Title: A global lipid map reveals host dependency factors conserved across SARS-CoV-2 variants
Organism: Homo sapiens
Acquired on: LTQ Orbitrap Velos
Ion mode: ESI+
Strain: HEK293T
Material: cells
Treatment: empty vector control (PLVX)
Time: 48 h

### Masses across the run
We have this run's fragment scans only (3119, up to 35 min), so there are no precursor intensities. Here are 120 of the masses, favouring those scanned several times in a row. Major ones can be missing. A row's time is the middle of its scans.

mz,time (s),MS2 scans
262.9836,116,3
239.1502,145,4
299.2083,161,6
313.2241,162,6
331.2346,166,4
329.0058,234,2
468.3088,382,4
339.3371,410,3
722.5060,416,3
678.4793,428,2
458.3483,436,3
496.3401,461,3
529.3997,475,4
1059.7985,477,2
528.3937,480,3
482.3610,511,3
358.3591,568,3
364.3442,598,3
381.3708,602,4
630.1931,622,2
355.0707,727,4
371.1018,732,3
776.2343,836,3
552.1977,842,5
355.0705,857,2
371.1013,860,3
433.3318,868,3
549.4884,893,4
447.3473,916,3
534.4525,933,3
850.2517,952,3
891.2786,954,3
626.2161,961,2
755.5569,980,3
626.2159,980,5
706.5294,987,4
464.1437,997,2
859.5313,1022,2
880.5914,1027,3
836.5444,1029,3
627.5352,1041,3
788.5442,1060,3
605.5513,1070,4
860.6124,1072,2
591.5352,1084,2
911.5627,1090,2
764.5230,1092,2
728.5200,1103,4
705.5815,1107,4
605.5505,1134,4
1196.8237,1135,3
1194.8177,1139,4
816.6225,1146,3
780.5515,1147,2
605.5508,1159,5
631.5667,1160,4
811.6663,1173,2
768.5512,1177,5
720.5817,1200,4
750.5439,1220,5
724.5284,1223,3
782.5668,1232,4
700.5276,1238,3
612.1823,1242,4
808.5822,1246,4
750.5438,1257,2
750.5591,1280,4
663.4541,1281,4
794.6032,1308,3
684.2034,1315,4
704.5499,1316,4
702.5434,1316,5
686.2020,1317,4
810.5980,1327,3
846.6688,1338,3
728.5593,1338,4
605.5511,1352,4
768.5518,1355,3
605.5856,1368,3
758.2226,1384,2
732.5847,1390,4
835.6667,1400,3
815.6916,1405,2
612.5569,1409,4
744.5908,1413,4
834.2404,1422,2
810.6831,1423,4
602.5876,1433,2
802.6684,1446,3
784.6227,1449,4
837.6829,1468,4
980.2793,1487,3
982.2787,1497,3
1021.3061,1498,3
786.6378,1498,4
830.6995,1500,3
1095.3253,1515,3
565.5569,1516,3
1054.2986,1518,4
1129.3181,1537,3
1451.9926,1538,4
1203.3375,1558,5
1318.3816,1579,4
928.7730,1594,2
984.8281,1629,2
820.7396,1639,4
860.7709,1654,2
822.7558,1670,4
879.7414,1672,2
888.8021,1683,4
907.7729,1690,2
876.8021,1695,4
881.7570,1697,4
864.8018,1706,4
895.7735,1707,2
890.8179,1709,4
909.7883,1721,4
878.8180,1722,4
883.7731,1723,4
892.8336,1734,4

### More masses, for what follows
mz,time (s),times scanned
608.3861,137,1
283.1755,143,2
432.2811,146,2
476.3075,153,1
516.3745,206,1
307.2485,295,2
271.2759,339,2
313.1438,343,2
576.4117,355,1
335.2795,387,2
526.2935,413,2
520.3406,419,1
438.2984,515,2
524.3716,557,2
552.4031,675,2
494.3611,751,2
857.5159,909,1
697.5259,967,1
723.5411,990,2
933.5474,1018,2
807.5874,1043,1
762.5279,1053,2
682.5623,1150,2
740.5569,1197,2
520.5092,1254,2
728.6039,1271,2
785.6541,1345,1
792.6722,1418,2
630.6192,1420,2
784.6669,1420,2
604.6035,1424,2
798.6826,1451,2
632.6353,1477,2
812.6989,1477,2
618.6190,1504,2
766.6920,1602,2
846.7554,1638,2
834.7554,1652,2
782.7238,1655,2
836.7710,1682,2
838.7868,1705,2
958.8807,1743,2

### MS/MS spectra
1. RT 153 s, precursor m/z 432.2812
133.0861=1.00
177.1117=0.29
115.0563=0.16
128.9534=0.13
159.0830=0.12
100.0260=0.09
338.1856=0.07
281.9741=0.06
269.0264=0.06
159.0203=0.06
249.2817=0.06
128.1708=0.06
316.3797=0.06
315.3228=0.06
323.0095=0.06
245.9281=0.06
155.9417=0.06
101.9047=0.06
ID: [M+NH4]+ of C18H38O10, probably Nonaethylene glycol, OCCOCCOCCOCCOCCOCCOCCOCCOCCO. Class: Organooxygen compounds. A better scan would help confirm this.
Chance of each structure for C18H38O10 [M+NH4]+:
Nonaethylene glycol, OCCOCCOCCOCCOCCOCCOCCOCCOCCO 0.82
not listed 0.18
Peaks:
m/z 133.0861 C6H13O3+
m/z 177.1117 C8H17O4+

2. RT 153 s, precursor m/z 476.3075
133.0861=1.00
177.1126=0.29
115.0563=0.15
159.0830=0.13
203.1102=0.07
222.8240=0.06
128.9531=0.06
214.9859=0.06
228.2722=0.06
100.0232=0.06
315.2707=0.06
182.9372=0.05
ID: [M+NH4]+ of C20H42O11, probably decaethylene glycol, OCCOCCOCCOCCOCCOCCOCCOCCOCCOCCO. A better scan would help confirm this.
Chance of each structure for C20H42O11 [M+NH4]+:
decaethylene glycol, OCCOCCOCCOCCOCCOCCOCCOCCOCCOCCO 0.72
not listed 0.28
Peaks:
m/z 133.0861 C6H13O3+
m/z 177.1126 C8H17O4+

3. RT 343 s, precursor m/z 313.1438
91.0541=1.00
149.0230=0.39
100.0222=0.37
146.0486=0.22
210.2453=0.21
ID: Likely Benzyl butyl phthalate, CCCCOC(=O)c1ccccc1C(=O)OCc1ccccc1 or a close isomer (C19H20O4, [M+H]+). Class: Benzene and substituted derivatives.
Peaks:
m/z 91.0541 C7H7+
m/z 149.0230 C8H5O3+ loss of C11H16O

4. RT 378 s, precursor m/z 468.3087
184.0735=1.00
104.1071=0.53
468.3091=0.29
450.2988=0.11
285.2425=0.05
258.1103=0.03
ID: lysophosphatidylcholine; LPC 14:0; C22H46NO7P; [M+H]+.
Peaks:
m/z 104.1071 C5H14NO+
m/z 184.0735 C5H15NO4P+
m/z 285.2425 C17H33O3+ loss of C5H14NO4P
m/z 450.2988 C22H45NO6P+ loss of H2O
m/z 468.3091 C22H47NO7P+ (precursor)

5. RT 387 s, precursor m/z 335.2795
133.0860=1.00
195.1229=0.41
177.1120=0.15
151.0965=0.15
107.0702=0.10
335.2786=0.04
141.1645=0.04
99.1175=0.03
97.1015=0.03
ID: Tentatively 2-[2-[2-(2-decoxyethoxy)ethoxy]ethoxy]ethanol, CCCCCCCCCCOCCOCCOCCOCCO or a related isomer (C18H38O5, [M+H]+). Class: Organooxygen compounds.
Peaks:
m/z 107.0702 C4H11O3+
m/z 151.0965 C6H15O4+ loss of C12H24O
m/z 195.1229 C8H19O5+ loss of C10H20
m/z 335.2786 C18H39O5+ (precursor)

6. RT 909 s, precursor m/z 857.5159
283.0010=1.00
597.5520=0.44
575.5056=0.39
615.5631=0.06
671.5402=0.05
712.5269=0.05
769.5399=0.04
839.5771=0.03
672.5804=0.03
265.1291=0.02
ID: Probably PI 34:2, C43H79O13P, as [M+Na]+. A better scan would help confirm this.
Peaks:
m/z 575.5056 C37H67O4+
m/z 671.5402 C39H76O6P+ loss of C4H3NaO7

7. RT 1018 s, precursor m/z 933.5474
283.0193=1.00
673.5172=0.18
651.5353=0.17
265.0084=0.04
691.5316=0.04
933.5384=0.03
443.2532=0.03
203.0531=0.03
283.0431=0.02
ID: Lipid PI 40:6 (C49H83O13P, [M+Na]+); chains and positions are not fixed.
Peaks:
m/z 265.0084 C6H11NaO8P+
m/z 283.0193 C6H13NaO9P+
m/z 933.5384 C49H83NaO13P+ (precursor)

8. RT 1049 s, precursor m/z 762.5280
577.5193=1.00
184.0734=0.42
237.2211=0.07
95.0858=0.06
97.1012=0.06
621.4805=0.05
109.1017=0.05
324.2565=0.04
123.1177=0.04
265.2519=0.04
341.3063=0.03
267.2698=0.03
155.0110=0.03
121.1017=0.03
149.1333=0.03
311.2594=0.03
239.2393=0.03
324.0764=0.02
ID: Fragments are those of a phosphatidylserine. Mass fits PS 34:1, C40H76NO10P, as [M+H]+.
Peaks:
m/z 95.0858 C7H11+
m/z 97.1012 C7H13+
m/z 109.1017 C8H13+
m/z 237.2211 C16H29O+
m/z 577.5193 C37H69O4+ loss of C3H8NO6P

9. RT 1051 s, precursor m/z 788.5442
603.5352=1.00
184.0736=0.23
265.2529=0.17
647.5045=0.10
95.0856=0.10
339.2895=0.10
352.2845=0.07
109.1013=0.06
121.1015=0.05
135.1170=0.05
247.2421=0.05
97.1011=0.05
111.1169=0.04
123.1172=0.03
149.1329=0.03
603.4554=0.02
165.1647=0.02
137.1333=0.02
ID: Level 3: PS 36:2 | C42H78NO10P | [M+H]+.
Peaks:
m/z 95.0856 C7H11+
m/z 97.1011 C7H13+
m/z 109.1013 C8H13+
m/z 111.1169 C8H15+
m/z 121.1015 C9H13+
m/z 135.1170 C10H15+
m/z 247.2421 C18H31+
m/z 265.2529 C18H33O+
m/z 339.2895 C21H39O3+
m/z 352.2845 C21H38NO3+
m/z 603.5352 C39H71O4+ loss of C3H8NO6P
m/z 647.5045 C39H70NO4P+•

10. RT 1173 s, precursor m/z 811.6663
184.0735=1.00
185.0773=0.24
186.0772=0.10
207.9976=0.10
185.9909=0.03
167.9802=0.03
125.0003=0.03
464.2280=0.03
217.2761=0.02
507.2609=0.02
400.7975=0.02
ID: sphingomyelin; SM 42:3;O2; C47H91N2O6P; [M+H]+.
Peaks:
m/z 184.0735 C5H15NO4P+

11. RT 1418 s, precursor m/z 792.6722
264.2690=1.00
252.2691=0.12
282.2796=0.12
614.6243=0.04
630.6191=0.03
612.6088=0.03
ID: Probably HexCer 42:2;O2, C48H91NO8, as [M+H-H2O]+.
Peaks:
m/z 252.2691 C17H34N+
m/z 264.2690 C18H34N+
m/z 282.2796 C18H36NO+
m/z 614.6243 C42H80NO+ loss of C6H10O6

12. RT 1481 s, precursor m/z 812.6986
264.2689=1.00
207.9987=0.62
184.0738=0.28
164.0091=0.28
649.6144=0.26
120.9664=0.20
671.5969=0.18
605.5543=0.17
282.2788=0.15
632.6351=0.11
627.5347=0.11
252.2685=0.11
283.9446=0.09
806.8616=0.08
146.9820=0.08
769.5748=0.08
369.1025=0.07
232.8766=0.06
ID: Lipid: HexCer 18:1;O2/24:0 (C48H93NO8, [M+H]+).
Peaks:
m/z 252.2685 C17H34N+
m/z 264.2689 C18H34N+
m/z 282.2788 C18H36NO+
m/z 632.6351 C42H82NO2+ loss of C6H12O6
m/z 649.6144 C42H81O4+ loss of C6H13NO4

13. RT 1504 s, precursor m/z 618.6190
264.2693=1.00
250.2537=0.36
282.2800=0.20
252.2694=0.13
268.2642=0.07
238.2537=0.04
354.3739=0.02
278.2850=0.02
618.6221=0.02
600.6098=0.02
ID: Cer 41:1;O2, C41H81NO3, [M+H-H2O]+; ceramide by its class-specific fragments.
Peaks:
m/z 250.2537 C17H32N+
m/z 252.2694 C17H34N+
m/z 264.2693 C18H34N+
m/z 268.2642 C17H34NO+
m/z 282.2800 C18H36NO+
m/z 618.6221 C41H80NO2+ (precursor)

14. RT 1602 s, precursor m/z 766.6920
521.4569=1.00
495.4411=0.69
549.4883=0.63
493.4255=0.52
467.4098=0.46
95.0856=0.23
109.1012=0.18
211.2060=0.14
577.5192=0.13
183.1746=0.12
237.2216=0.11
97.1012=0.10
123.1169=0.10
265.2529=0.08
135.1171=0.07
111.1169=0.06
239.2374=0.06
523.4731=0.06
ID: triacylglycerol; TG 44:1; C47H88O6; [M+NH4]+.
Peaks:
m/z 95.0856 C7H11+
m/z 97.1012 C7H13+
m/z 109.1012 C8H13+
m/z 111.1169 C8H15+
m/z 123.1169 C9H15+
m/z 135.1171 C10H15+
m/z 183.1746 C12H23O+
m/z 211.2060 C14H27O+
m/z 237.2216 C16H29O+
m/z 239.2374 C16H31O+
m/z 265.2529 C18H33O+
m/z 467.4098 C29H55O4+
m/z 493.4255 C31H57O4+
m/z 495.4411 C31H59O4+
m/z 521.4569 C33H61O4+
m/z 523.4731 C33H63O4+
m/z 549.4883 C35H65O4+
m/z 577.5192 C37H69O4+ loss of C10H23NO2

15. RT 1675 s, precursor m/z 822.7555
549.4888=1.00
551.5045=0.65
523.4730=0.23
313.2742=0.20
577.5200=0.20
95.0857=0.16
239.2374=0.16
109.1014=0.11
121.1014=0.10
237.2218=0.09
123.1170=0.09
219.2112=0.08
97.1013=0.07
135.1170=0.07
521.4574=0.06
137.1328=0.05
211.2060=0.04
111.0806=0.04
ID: [M+NH4]+ of TG 48:1, C51H96O6 (rule-based lipid annotation).
Peaks:
m/z 95.0857 C7H11+
m/z 97.1013 C7H13+
m/z 109.1014 C8H13+
m/z 121.1014 C9H13+
m/z 123.1170 C9H15+
m/z 135.1170 C10H15+
m/z 137.1328 C10H17+
m/z 211.2060 C14H27O+
m/z 219.2112 C16H27+
m/z 237.2218 C16H29O+
m/z 239.2374 C16H31O+
m/z 313.2742 C19H37O3+
m/z 521.4574 C33H61O4+
m/z 523.4730 C33H63O4+
m/z 549.4888 C35H65O4+
m/z 551.5045 C35H67O4+
m/z 577.5200 C37H69O4+

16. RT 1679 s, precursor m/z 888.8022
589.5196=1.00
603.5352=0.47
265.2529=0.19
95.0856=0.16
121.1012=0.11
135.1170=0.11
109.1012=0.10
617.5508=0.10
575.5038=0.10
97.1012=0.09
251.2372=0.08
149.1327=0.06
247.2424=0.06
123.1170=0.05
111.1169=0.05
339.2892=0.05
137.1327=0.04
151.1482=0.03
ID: [M+NH4]+ of TG 53:3, C56H102O6 (rule-based lipid annotation).
Peaks:
m/z 95.0856 C7H11+
m/z 97.1012 C7H13+
m/z 109.1012 C8H13+
m/z 111.1169 C8H15+
m/z 121.1012 C9H13+
m/z 123.1170 C9H15+
m/z 135.1170 C10H15+
m/z 149.1327 C11H17+
m/z 247.2424 C18H31+
m/z 251.2372 C17H31O+
m/z 265.2529 C18H33O+
m/z 339.2892 C21H39O3+
m/z 575.5038 C37H67O4+
m/z 589.5196 C38H69O4+
m/z 603.5352 C39H71O4+
m/z 617.5508 C40H73O4+

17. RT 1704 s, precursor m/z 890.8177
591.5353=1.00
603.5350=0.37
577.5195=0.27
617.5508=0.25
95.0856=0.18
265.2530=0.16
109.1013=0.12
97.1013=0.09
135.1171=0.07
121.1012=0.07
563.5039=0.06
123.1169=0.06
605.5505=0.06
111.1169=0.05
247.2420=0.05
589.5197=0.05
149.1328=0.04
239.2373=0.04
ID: [M+NH4]+ of TG 53:2, C56H104O6 (rule-based lipid annotation).
Peaks:
m/z 95.0856 C7H11+
m/z 97.1013 C7H13+
m/z 109.1013 C8H13+
m/z 111.1169 C8H15+
m/z 121.1012 C9H13+
m/z 123.1169 C9H15+
m/z 135.1171 C10H15+
m/z 149.1328 C11H17+
m/z 239.2373 C16H31O+
m/z 247.2420 C18H31+
m/z 265.2530 C18H33O+
m/z 563.5039 C36H67O4+
m/z 577.5195 C37H69O4+
m/z 589.5197 C38H69O4+
m/z 591.5353 C38H71O4+
m/z 603.5350 C39H71O4+
m/z 605.5505 C39H73O4+
m/z 617.5508 C40H73O4+

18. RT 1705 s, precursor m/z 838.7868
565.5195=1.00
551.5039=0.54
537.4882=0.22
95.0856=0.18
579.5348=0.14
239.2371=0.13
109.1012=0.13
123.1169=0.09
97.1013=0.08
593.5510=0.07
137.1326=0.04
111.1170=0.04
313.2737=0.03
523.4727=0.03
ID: [M+NH4]+ of TG 49:0, C52H100O6 (rule-based lipid annotation).
Peaks:
m/z 95.0856 C7H11+
m/z 97.1013 C7H13+
m/z 109.1012 C8H13+
m/z 111.1170 C8H15+
m/z 123.1169 C9H15+
m/z 137.1326 C10H17+
m/z 239.2371 C16H31O+
m/z 537.4882 C34H65O4+
m/z 551.5039 C35H67O4+
m/z 565.5195 C36H69O4+
m/z 579.5348 C37H71O4+
m/z 593.5510 C38H73O4+

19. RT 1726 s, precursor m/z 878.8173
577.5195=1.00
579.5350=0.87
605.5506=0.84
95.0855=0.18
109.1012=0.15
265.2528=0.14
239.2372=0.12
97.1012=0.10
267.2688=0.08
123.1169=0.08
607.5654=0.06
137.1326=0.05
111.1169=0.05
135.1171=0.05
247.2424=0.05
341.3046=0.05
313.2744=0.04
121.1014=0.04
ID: [M+NH4]+ of TG 52:1, C55H104O6 (rule-based lipid annotation).
Peaks:
m/z 95.0855 C7H11+
m/z 97.1012 C7H13+
m/z 109.1012 C8H13+
m/z 111.1169 C8H15+
m/z 121.1014 C9H13+
m/z 123.1169 C9H15+
m/z 135.1171 C10H15+
m/z 137.1326 C10H17+
m/z 239.2372 C16H31O+
m/z 247.2424 C18H31+
m/z 265.2528 C18H33O+
m/z 267.2688 C18H35O+
m/z 313.2744 C19H37O3+
m/z 341.3046 C21H41O3+
m/z 577.5195 C37H69O4+
m/z 579.5350 C37H71O4+
m/z 605.5506 C39H73O4+
m/z 607.5654 C39H75O4+

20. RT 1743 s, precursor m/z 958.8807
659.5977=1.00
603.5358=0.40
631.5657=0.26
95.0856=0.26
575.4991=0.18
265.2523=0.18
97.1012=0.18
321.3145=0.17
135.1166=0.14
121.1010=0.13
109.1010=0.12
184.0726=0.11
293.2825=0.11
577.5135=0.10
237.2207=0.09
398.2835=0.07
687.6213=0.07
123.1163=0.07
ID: triacylglycerol; TG 58:3; C61H112O6; [M+NH4]+.
Peaks:
m/z 95.0856 C7H11+
m/z 97.1012 C7H13+
m/z 109.1010 C8H13+
m/z 121.1010 C9H13+
m/z 123.1163 C9H15+
m/z 135.1166 C10H15+
m/z 237.2207 C16H29O+
m/z 265.2523 C18H33O+
m/z 321.3145 C22H41O+
m/z 603.5358 C39H71O4+
m/z 631.5657 C41H75O4+
m/z 659.5977 C43H79O4+

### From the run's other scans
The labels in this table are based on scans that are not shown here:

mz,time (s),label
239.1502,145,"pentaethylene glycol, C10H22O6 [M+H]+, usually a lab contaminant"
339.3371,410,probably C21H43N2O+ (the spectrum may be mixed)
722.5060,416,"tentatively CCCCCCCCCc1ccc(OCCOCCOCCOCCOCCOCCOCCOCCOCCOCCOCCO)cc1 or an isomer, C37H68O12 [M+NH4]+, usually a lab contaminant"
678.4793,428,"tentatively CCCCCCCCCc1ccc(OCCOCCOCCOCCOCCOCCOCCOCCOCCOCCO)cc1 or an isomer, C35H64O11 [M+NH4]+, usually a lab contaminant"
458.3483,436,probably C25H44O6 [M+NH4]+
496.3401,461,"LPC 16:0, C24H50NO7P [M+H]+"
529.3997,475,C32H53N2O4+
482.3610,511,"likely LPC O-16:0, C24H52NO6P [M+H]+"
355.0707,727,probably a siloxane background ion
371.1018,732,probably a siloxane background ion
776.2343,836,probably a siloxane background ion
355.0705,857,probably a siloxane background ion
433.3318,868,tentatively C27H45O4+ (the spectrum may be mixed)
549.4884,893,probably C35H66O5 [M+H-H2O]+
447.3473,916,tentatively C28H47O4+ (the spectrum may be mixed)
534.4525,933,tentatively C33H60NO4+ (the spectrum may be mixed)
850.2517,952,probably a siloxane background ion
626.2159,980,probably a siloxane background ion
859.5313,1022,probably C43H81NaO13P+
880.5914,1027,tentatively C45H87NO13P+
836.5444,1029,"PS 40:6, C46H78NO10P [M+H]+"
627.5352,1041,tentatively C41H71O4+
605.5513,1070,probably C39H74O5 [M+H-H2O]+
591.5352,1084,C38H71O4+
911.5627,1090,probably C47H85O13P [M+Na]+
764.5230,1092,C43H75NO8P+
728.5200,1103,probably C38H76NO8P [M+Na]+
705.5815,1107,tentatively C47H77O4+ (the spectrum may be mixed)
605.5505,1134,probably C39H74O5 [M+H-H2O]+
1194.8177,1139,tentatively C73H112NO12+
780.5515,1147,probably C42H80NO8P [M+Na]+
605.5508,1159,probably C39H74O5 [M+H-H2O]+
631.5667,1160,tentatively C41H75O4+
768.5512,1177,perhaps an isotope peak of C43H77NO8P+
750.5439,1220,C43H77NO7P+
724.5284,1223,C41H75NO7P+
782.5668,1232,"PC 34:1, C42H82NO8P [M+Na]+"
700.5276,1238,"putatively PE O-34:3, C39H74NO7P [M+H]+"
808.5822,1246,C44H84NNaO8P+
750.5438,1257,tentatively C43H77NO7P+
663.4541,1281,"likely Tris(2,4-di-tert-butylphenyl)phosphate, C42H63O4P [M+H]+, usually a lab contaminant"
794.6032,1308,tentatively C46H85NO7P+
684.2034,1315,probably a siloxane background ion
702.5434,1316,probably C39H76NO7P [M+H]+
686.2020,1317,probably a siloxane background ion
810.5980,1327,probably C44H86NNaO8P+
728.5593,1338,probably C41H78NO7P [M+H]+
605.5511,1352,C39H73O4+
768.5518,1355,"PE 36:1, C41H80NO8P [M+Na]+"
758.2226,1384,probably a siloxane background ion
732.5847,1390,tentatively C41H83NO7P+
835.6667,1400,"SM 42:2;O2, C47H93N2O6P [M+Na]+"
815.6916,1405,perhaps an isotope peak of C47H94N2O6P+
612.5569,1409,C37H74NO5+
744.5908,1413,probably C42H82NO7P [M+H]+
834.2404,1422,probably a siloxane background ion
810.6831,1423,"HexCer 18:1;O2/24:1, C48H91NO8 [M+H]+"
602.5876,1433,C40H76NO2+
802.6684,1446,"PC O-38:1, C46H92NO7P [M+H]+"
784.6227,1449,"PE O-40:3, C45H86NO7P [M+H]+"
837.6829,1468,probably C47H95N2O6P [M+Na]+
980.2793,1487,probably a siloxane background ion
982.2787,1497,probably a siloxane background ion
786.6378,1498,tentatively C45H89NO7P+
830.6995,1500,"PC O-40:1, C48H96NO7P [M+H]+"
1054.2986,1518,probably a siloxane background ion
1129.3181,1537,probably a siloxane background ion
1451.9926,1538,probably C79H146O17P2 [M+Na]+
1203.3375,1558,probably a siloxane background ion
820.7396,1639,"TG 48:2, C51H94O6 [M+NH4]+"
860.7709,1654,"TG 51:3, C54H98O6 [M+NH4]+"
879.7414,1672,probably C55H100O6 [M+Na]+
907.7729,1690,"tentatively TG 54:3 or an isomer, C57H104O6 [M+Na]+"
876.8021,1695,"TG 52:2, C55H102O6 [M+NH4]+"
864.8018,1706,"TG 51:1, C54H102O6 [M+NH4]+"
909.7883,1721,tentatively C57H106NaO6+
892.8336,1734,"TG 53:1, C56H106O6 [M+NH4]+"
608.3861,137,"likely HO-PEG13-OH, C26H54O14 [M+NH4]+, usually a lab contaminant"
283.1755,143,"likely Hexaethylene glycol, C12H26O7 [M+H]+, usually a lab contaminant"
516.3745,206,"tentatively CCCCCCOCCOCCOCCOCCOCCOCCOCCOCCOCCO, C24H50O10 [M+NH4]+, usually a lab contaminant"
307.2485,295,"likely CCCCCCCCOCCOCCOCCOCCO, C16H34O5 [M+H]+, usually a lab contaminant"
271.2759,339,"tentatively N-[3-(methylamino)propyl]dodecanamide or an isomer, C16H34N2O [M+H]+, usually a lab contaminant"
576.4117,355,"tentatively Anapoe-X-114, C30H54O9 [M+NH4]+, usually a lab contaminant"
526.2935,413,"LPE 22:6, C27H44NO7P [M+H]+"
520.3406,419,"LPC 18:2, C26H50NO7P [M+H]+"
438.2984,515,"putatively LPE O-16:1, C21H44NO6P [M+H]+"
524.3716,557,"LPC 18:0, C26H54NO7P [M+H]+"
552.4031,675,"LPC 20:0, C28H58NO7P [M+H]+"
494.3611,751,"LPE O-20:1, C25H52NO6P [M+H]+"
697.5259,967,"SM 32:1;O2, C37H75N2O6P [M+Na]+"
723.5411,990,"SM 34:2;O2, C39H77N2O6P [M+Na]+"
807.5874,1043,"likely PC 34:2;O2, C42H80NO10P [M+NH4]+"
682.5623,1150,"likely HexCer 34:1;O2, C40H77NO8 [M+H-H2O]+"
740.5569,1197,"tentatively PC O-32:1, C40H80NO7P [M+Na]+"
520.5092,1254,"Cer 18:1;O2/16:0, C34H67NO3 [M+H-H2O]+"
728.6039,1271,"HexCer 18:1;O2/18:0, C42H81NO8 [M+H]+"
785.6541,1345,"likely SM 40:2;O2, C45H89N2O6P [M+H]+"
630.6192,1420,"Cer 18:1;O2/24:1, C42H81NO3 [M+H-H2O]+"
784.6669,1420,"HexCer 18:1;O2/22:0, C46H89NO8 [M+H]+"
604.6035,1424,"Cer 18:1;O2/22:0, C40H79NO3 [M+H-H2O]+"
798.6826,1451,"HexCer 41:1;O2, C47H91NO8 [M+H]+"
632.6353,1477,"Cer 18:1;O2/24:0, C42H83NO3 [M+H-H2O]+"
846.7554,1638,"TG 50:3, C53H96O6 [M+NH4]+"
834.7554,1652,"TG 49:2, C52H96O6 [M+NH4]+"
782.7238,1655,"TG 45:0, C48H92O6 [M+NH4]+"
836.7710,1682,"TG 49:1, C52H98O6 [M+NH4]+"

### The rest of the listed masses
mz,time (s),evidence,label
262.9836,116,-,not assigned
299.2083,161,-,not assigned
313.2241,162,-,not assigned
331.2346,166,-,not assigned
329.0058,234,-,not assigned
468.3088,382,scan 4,"LPC 14:0, C22H46NO7P [M+H]+"
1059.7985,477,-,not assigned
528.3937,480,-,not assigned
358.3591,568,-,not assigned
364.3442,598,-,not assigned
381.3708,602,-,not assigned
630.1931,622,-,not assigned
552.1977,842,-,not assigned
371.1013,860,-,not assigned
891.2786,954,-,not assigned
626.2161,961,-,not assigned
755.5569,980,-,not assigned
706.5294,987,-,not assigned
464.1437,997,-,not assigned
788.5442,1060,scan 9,"PS 36:2, C42H78NO10P [M+H]+"
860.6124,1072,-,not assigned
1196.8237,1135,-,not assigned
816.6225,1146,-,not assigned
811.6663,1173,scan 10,"SM 42:3;O2, C47H91N2O6P [M+H]+"
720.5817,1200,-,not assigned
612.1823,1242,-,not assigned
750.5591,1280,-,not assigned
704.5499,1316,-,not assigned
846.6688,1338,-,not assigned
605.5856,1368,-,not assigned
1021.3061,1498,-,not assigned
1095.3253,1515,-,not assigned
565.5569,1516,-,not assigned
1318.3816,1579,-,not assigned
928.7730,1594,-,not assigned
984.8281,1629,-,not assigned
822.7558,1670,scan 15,"TG 48:1, C51H96O6 [M+NH4]+"
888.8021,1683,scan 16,"TG 53:3, C56H102O6 [M+NH4]+"
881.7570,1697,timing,probably [M+Na]+ of the molecule that gives 876.8021 (TG 52:2)
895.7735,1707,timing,probably [M+Na]+ of the molecule that gives 890.8179 (TG 53:2)
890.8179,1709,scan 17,"TG 53:2, C56H104O6 [M+NH4]+"
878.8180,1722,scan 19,"TG 52:1, C55H104O6 [M+NH4]+"
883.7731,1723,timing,probably [M+Na]+ of the molecule that gives 878.8180 (TG 52:1)
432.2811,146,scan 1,"likely Nonaethylene glycol, C18H38O10 [M+NH4]+, usually a lab contaminant"
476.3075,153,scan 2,"likely decaethylene glycol, C20H42O11 [M+NH4]+, usually a lab contaminant"
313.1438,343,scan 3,"likely Benzyl butyl phthalate or an isomer, C19H20O4 [M+H]+, usually a lab contaminant"
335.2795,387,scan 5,"tentatively 2-[2-[2-(2-decoxyethoxy)ethoxy]ethoxy]ethanol or an isomer, C18H38O5 [M+H]+, usually a lab contaminant"
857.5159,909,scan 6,"likely PI 34:2, C43H79O13P [M+Na]+"
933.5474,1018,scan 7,"PI 40:6, C49H83O13P [M+Na]+"
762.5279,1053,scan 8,"PS 34:1, C40H76NO10P [M+H]+"
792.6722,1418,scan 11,"likely HexCer 42:2;O2, C48H91NO8 [M+H-H2O]+"
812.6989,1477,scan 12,"HexCer 18:1;O2/24:0, C48H93NO8 [M+H]+"
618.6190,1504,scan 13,"Cer 41:1;O2, C41H81NO3 [M+H-H2O]+"
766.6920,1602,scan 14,"TG 44:1, C47H88O6 [M+NH4]+"
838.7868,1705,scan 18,"TG 49:0, C52H100O6 [M+NH4]+"
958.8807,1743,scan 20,"TG 58:3, C61H112O6 [M+NH4]+"

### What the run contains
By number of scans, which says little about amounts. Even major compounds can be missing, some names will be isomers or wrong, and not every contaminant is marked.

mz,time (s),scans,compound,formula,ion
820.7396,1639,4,TG 48:2,C51H94O6,[M+NH4]+
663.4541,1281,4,"likely Tris(2,4-di-tert-butylphenyl)phosphate, usually a lab contaminant",C42H63O4P,[M+H]+
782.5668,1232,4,PC 34:1,C42H82NO8P,[M+Na]+
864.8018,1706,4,TG 51:1,C54H102O6,[M+NH4]+
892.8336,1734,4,TG 53:1,C56H106O6,[M+NH4]+
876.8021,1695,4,TG 52:2,C55H102O6,[M+NH4]+
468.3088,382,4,LPC 14:0,C22H46NO7P,[M+H]+
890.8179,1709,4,TG 53:2,C56H104O6,[M+NH4]+
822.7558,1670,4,TG 48:1,C51H96O6,[M+NH4]+
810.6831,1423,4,HexCer 18:1;O2/24:1,C48H91NO8,[M+H]+
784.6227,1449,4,PE O-40:3,C45H86NO7P,[M+H]+
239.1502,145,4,"pentaethylene glycol, usually a lab contaminant",C10H22O6,[M+H]+
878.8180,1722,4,TG 52:1,C55H104O6,[M+NH4]+
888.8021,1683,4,TG 53:3,C56H102O6,[M+NH4]+
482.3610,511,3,likely LPC O-16:0,C24H52NO6P,[M+H]+
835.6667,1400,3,SM 42:2;O2,C47H93N2O6P,[M+Na]+
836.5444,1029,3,PS 40:6,C46H78NO10P,[M+H]+
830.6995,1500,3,PC O-40:1,C48H96NO7P,[M+H]+
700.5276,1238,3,putatively PE O-34:3,C39H74NO7P,[M+H]+
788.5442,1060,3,PS 36:2,C42H78NO10P,[M+H]+
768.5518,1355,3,PE 36:1,C41H80NO8P,[M+Na]+
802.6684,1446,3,PC O-38:1,C46H92NO7P,[M+H]+
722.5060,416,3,"tentatively CCCCCCCCCc1ccc(OCCOCCOCCOCCOCCOCCOCCOCCOCCOCCOCCO)cc1 or an isomer, usually a lab contaminant",C37H68O12,[M+NH4]+
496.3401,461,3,LPC 16:0,C24H50NO7P,[M+H]+
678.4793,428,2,"tentatively CCCCCCCCCc1ccc(OCCOCCOCCOCCOCCOCCOCCOCCOCCOCCO)cc1 or an isomer, usually a lab contaminant",C35H64O11,[M+NH4]+
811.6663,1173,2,SM 42:3;O2,C47H91N2O6P,[M+H]+
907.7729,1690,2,tentatively TG 54:3 or an isomer,C57H104O6,[M+Na]+
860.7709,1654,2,TG 51:3,C54H98O6,[M+NH4]+
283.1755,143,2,"likely Hexaethylene glycol, usually a lab contaminant",C12H26O7,[M+H]+
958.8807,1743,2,TG 58:3,C61H112O6,[M+NH4]+
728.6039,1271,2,HexCer 18:1;O2/18:0,C42H81NO8,[M+H]+
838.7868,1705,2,TG 49:0,C52H100O6,[M+NH4]+
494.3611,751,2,LPE O-20:1,C25H52NO6P,[M+H]+
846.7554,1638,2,TG 50:3,C53H96O6,[M+NH4]+
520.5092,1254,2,Cer 18:1;O2/16:0,C34H67NO3,[M+H-H2O]+
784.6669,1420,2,HexCer 18:1;O2/22:0,C46H89NO8,[M+H]+
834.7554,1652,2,TG 49:2,C52H96O6,[M+NH4]+
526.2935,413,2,LPE 22:6,C27H44NO7P,[M+H]+
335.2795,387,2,"tentatively 2-[2-[2-(2-decoxyethoxy)ethoxy]ethoxy]ethanol or an isomer, usually a lab contaminant",C18H38O5,[M+H]+
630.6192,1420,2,Cer 18:1;O2/24:1,C42H81NO3,[M+H-H2O]+
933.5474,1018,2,PI 40:6,C49H83O13P,[M+Na]+
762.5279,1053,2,PS 34:1,C40H76NO10P,[M+H]+
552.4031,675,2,LPC 20:0,C28H58NO7P,[M+H]+
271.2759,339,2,"tentatively N-[3-(methylamino)propyl]dodecanamide or an isomer, usually a lab contaminant",C16H34N2O,[M+H]+
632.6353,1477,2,Cer 18:1;O2/24:0,C42H83NO3,[M+H-H2O]+
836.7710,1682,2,TG 49:1,C52H98O6,[M+NH4]+
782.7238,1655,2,TG 45:0,C48H92O6,[M+NH4]+
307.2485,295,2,"likely CCCCCCCCOCCOCCOCCOCCO, usually a lab contaminant",C16H34O5,[M+H]+
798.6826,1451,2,HexCer 41:1;O2,C47H91NO8,[M+H]+
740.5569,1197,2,tentatively PC O-32:1,C40H80NO7P,[M+Na]+
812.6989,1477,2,HexCer 18:1;O2/24:0,C48H93NO8,[M+H]+
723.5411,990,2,SM 34:2;O2,C39H77N2O6P,[M+Na]+
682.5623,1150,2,likely HexCer 34:1;O2,C40H77NO8,[M+H-H2O]+
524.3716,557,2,LPC 18:0,C26H54NO7P,[M+H]+
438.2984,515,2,putatively LPE O-16:1,C21H44NO6P,[M+H]+
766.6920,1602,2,TG 44:1,C47H88O6,[M+NH4]+
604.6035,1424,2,Cer 18:1;O2/22:0,C40H79NO3,[M+H-H2O]+
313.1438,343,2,"likely Benzyl butyl phthalate or an isomer, usually a lab contaminant",C19H20O4,[M+H]+
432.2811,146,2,"likely Nonaethylene glycol, usually a lab contaminant",C18H38O10,[M+NH4]+
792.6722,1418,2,likely HexCer 42:2;O2,C48H91NO8,[M+H-H2O]+
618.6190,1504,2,Cer 41:1;O2,C41H81NO3,[M+H-H2O]+
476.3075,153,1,"likely decaethylene glycol, usually a lab contaminant",C20H42O11,[M+NH4]+
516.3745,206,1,"tentatively CCCCCCOCCOCCOCCOCCOCCOCCOCCOCCOCCO, usually a lab contaminant",C24H50O10,[M+NH4]+
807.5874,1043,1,likely PC 34:2;O2,C42H80NO10P,[M+NH4]+
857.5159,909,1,likely PI 34:2,C43H79O13P,[M+Na]+
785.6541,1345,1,likely SM 40:2;O2,C45H89N2O6P,[M+H]+
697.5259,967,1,SM 32:1;O2,C37H75N2O6P,[M+Na]+
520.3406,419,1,LPC 18:2,C26H50NO7P,[M+H]+
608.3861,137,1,"likely HO-PEG13-OH, usually a lab contaminant",C26H54O14,[M+NH4]+
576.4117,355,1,"tentatively Anapoe-X-114, usually a lab contaminant",C30H54O9,[M+NH4]+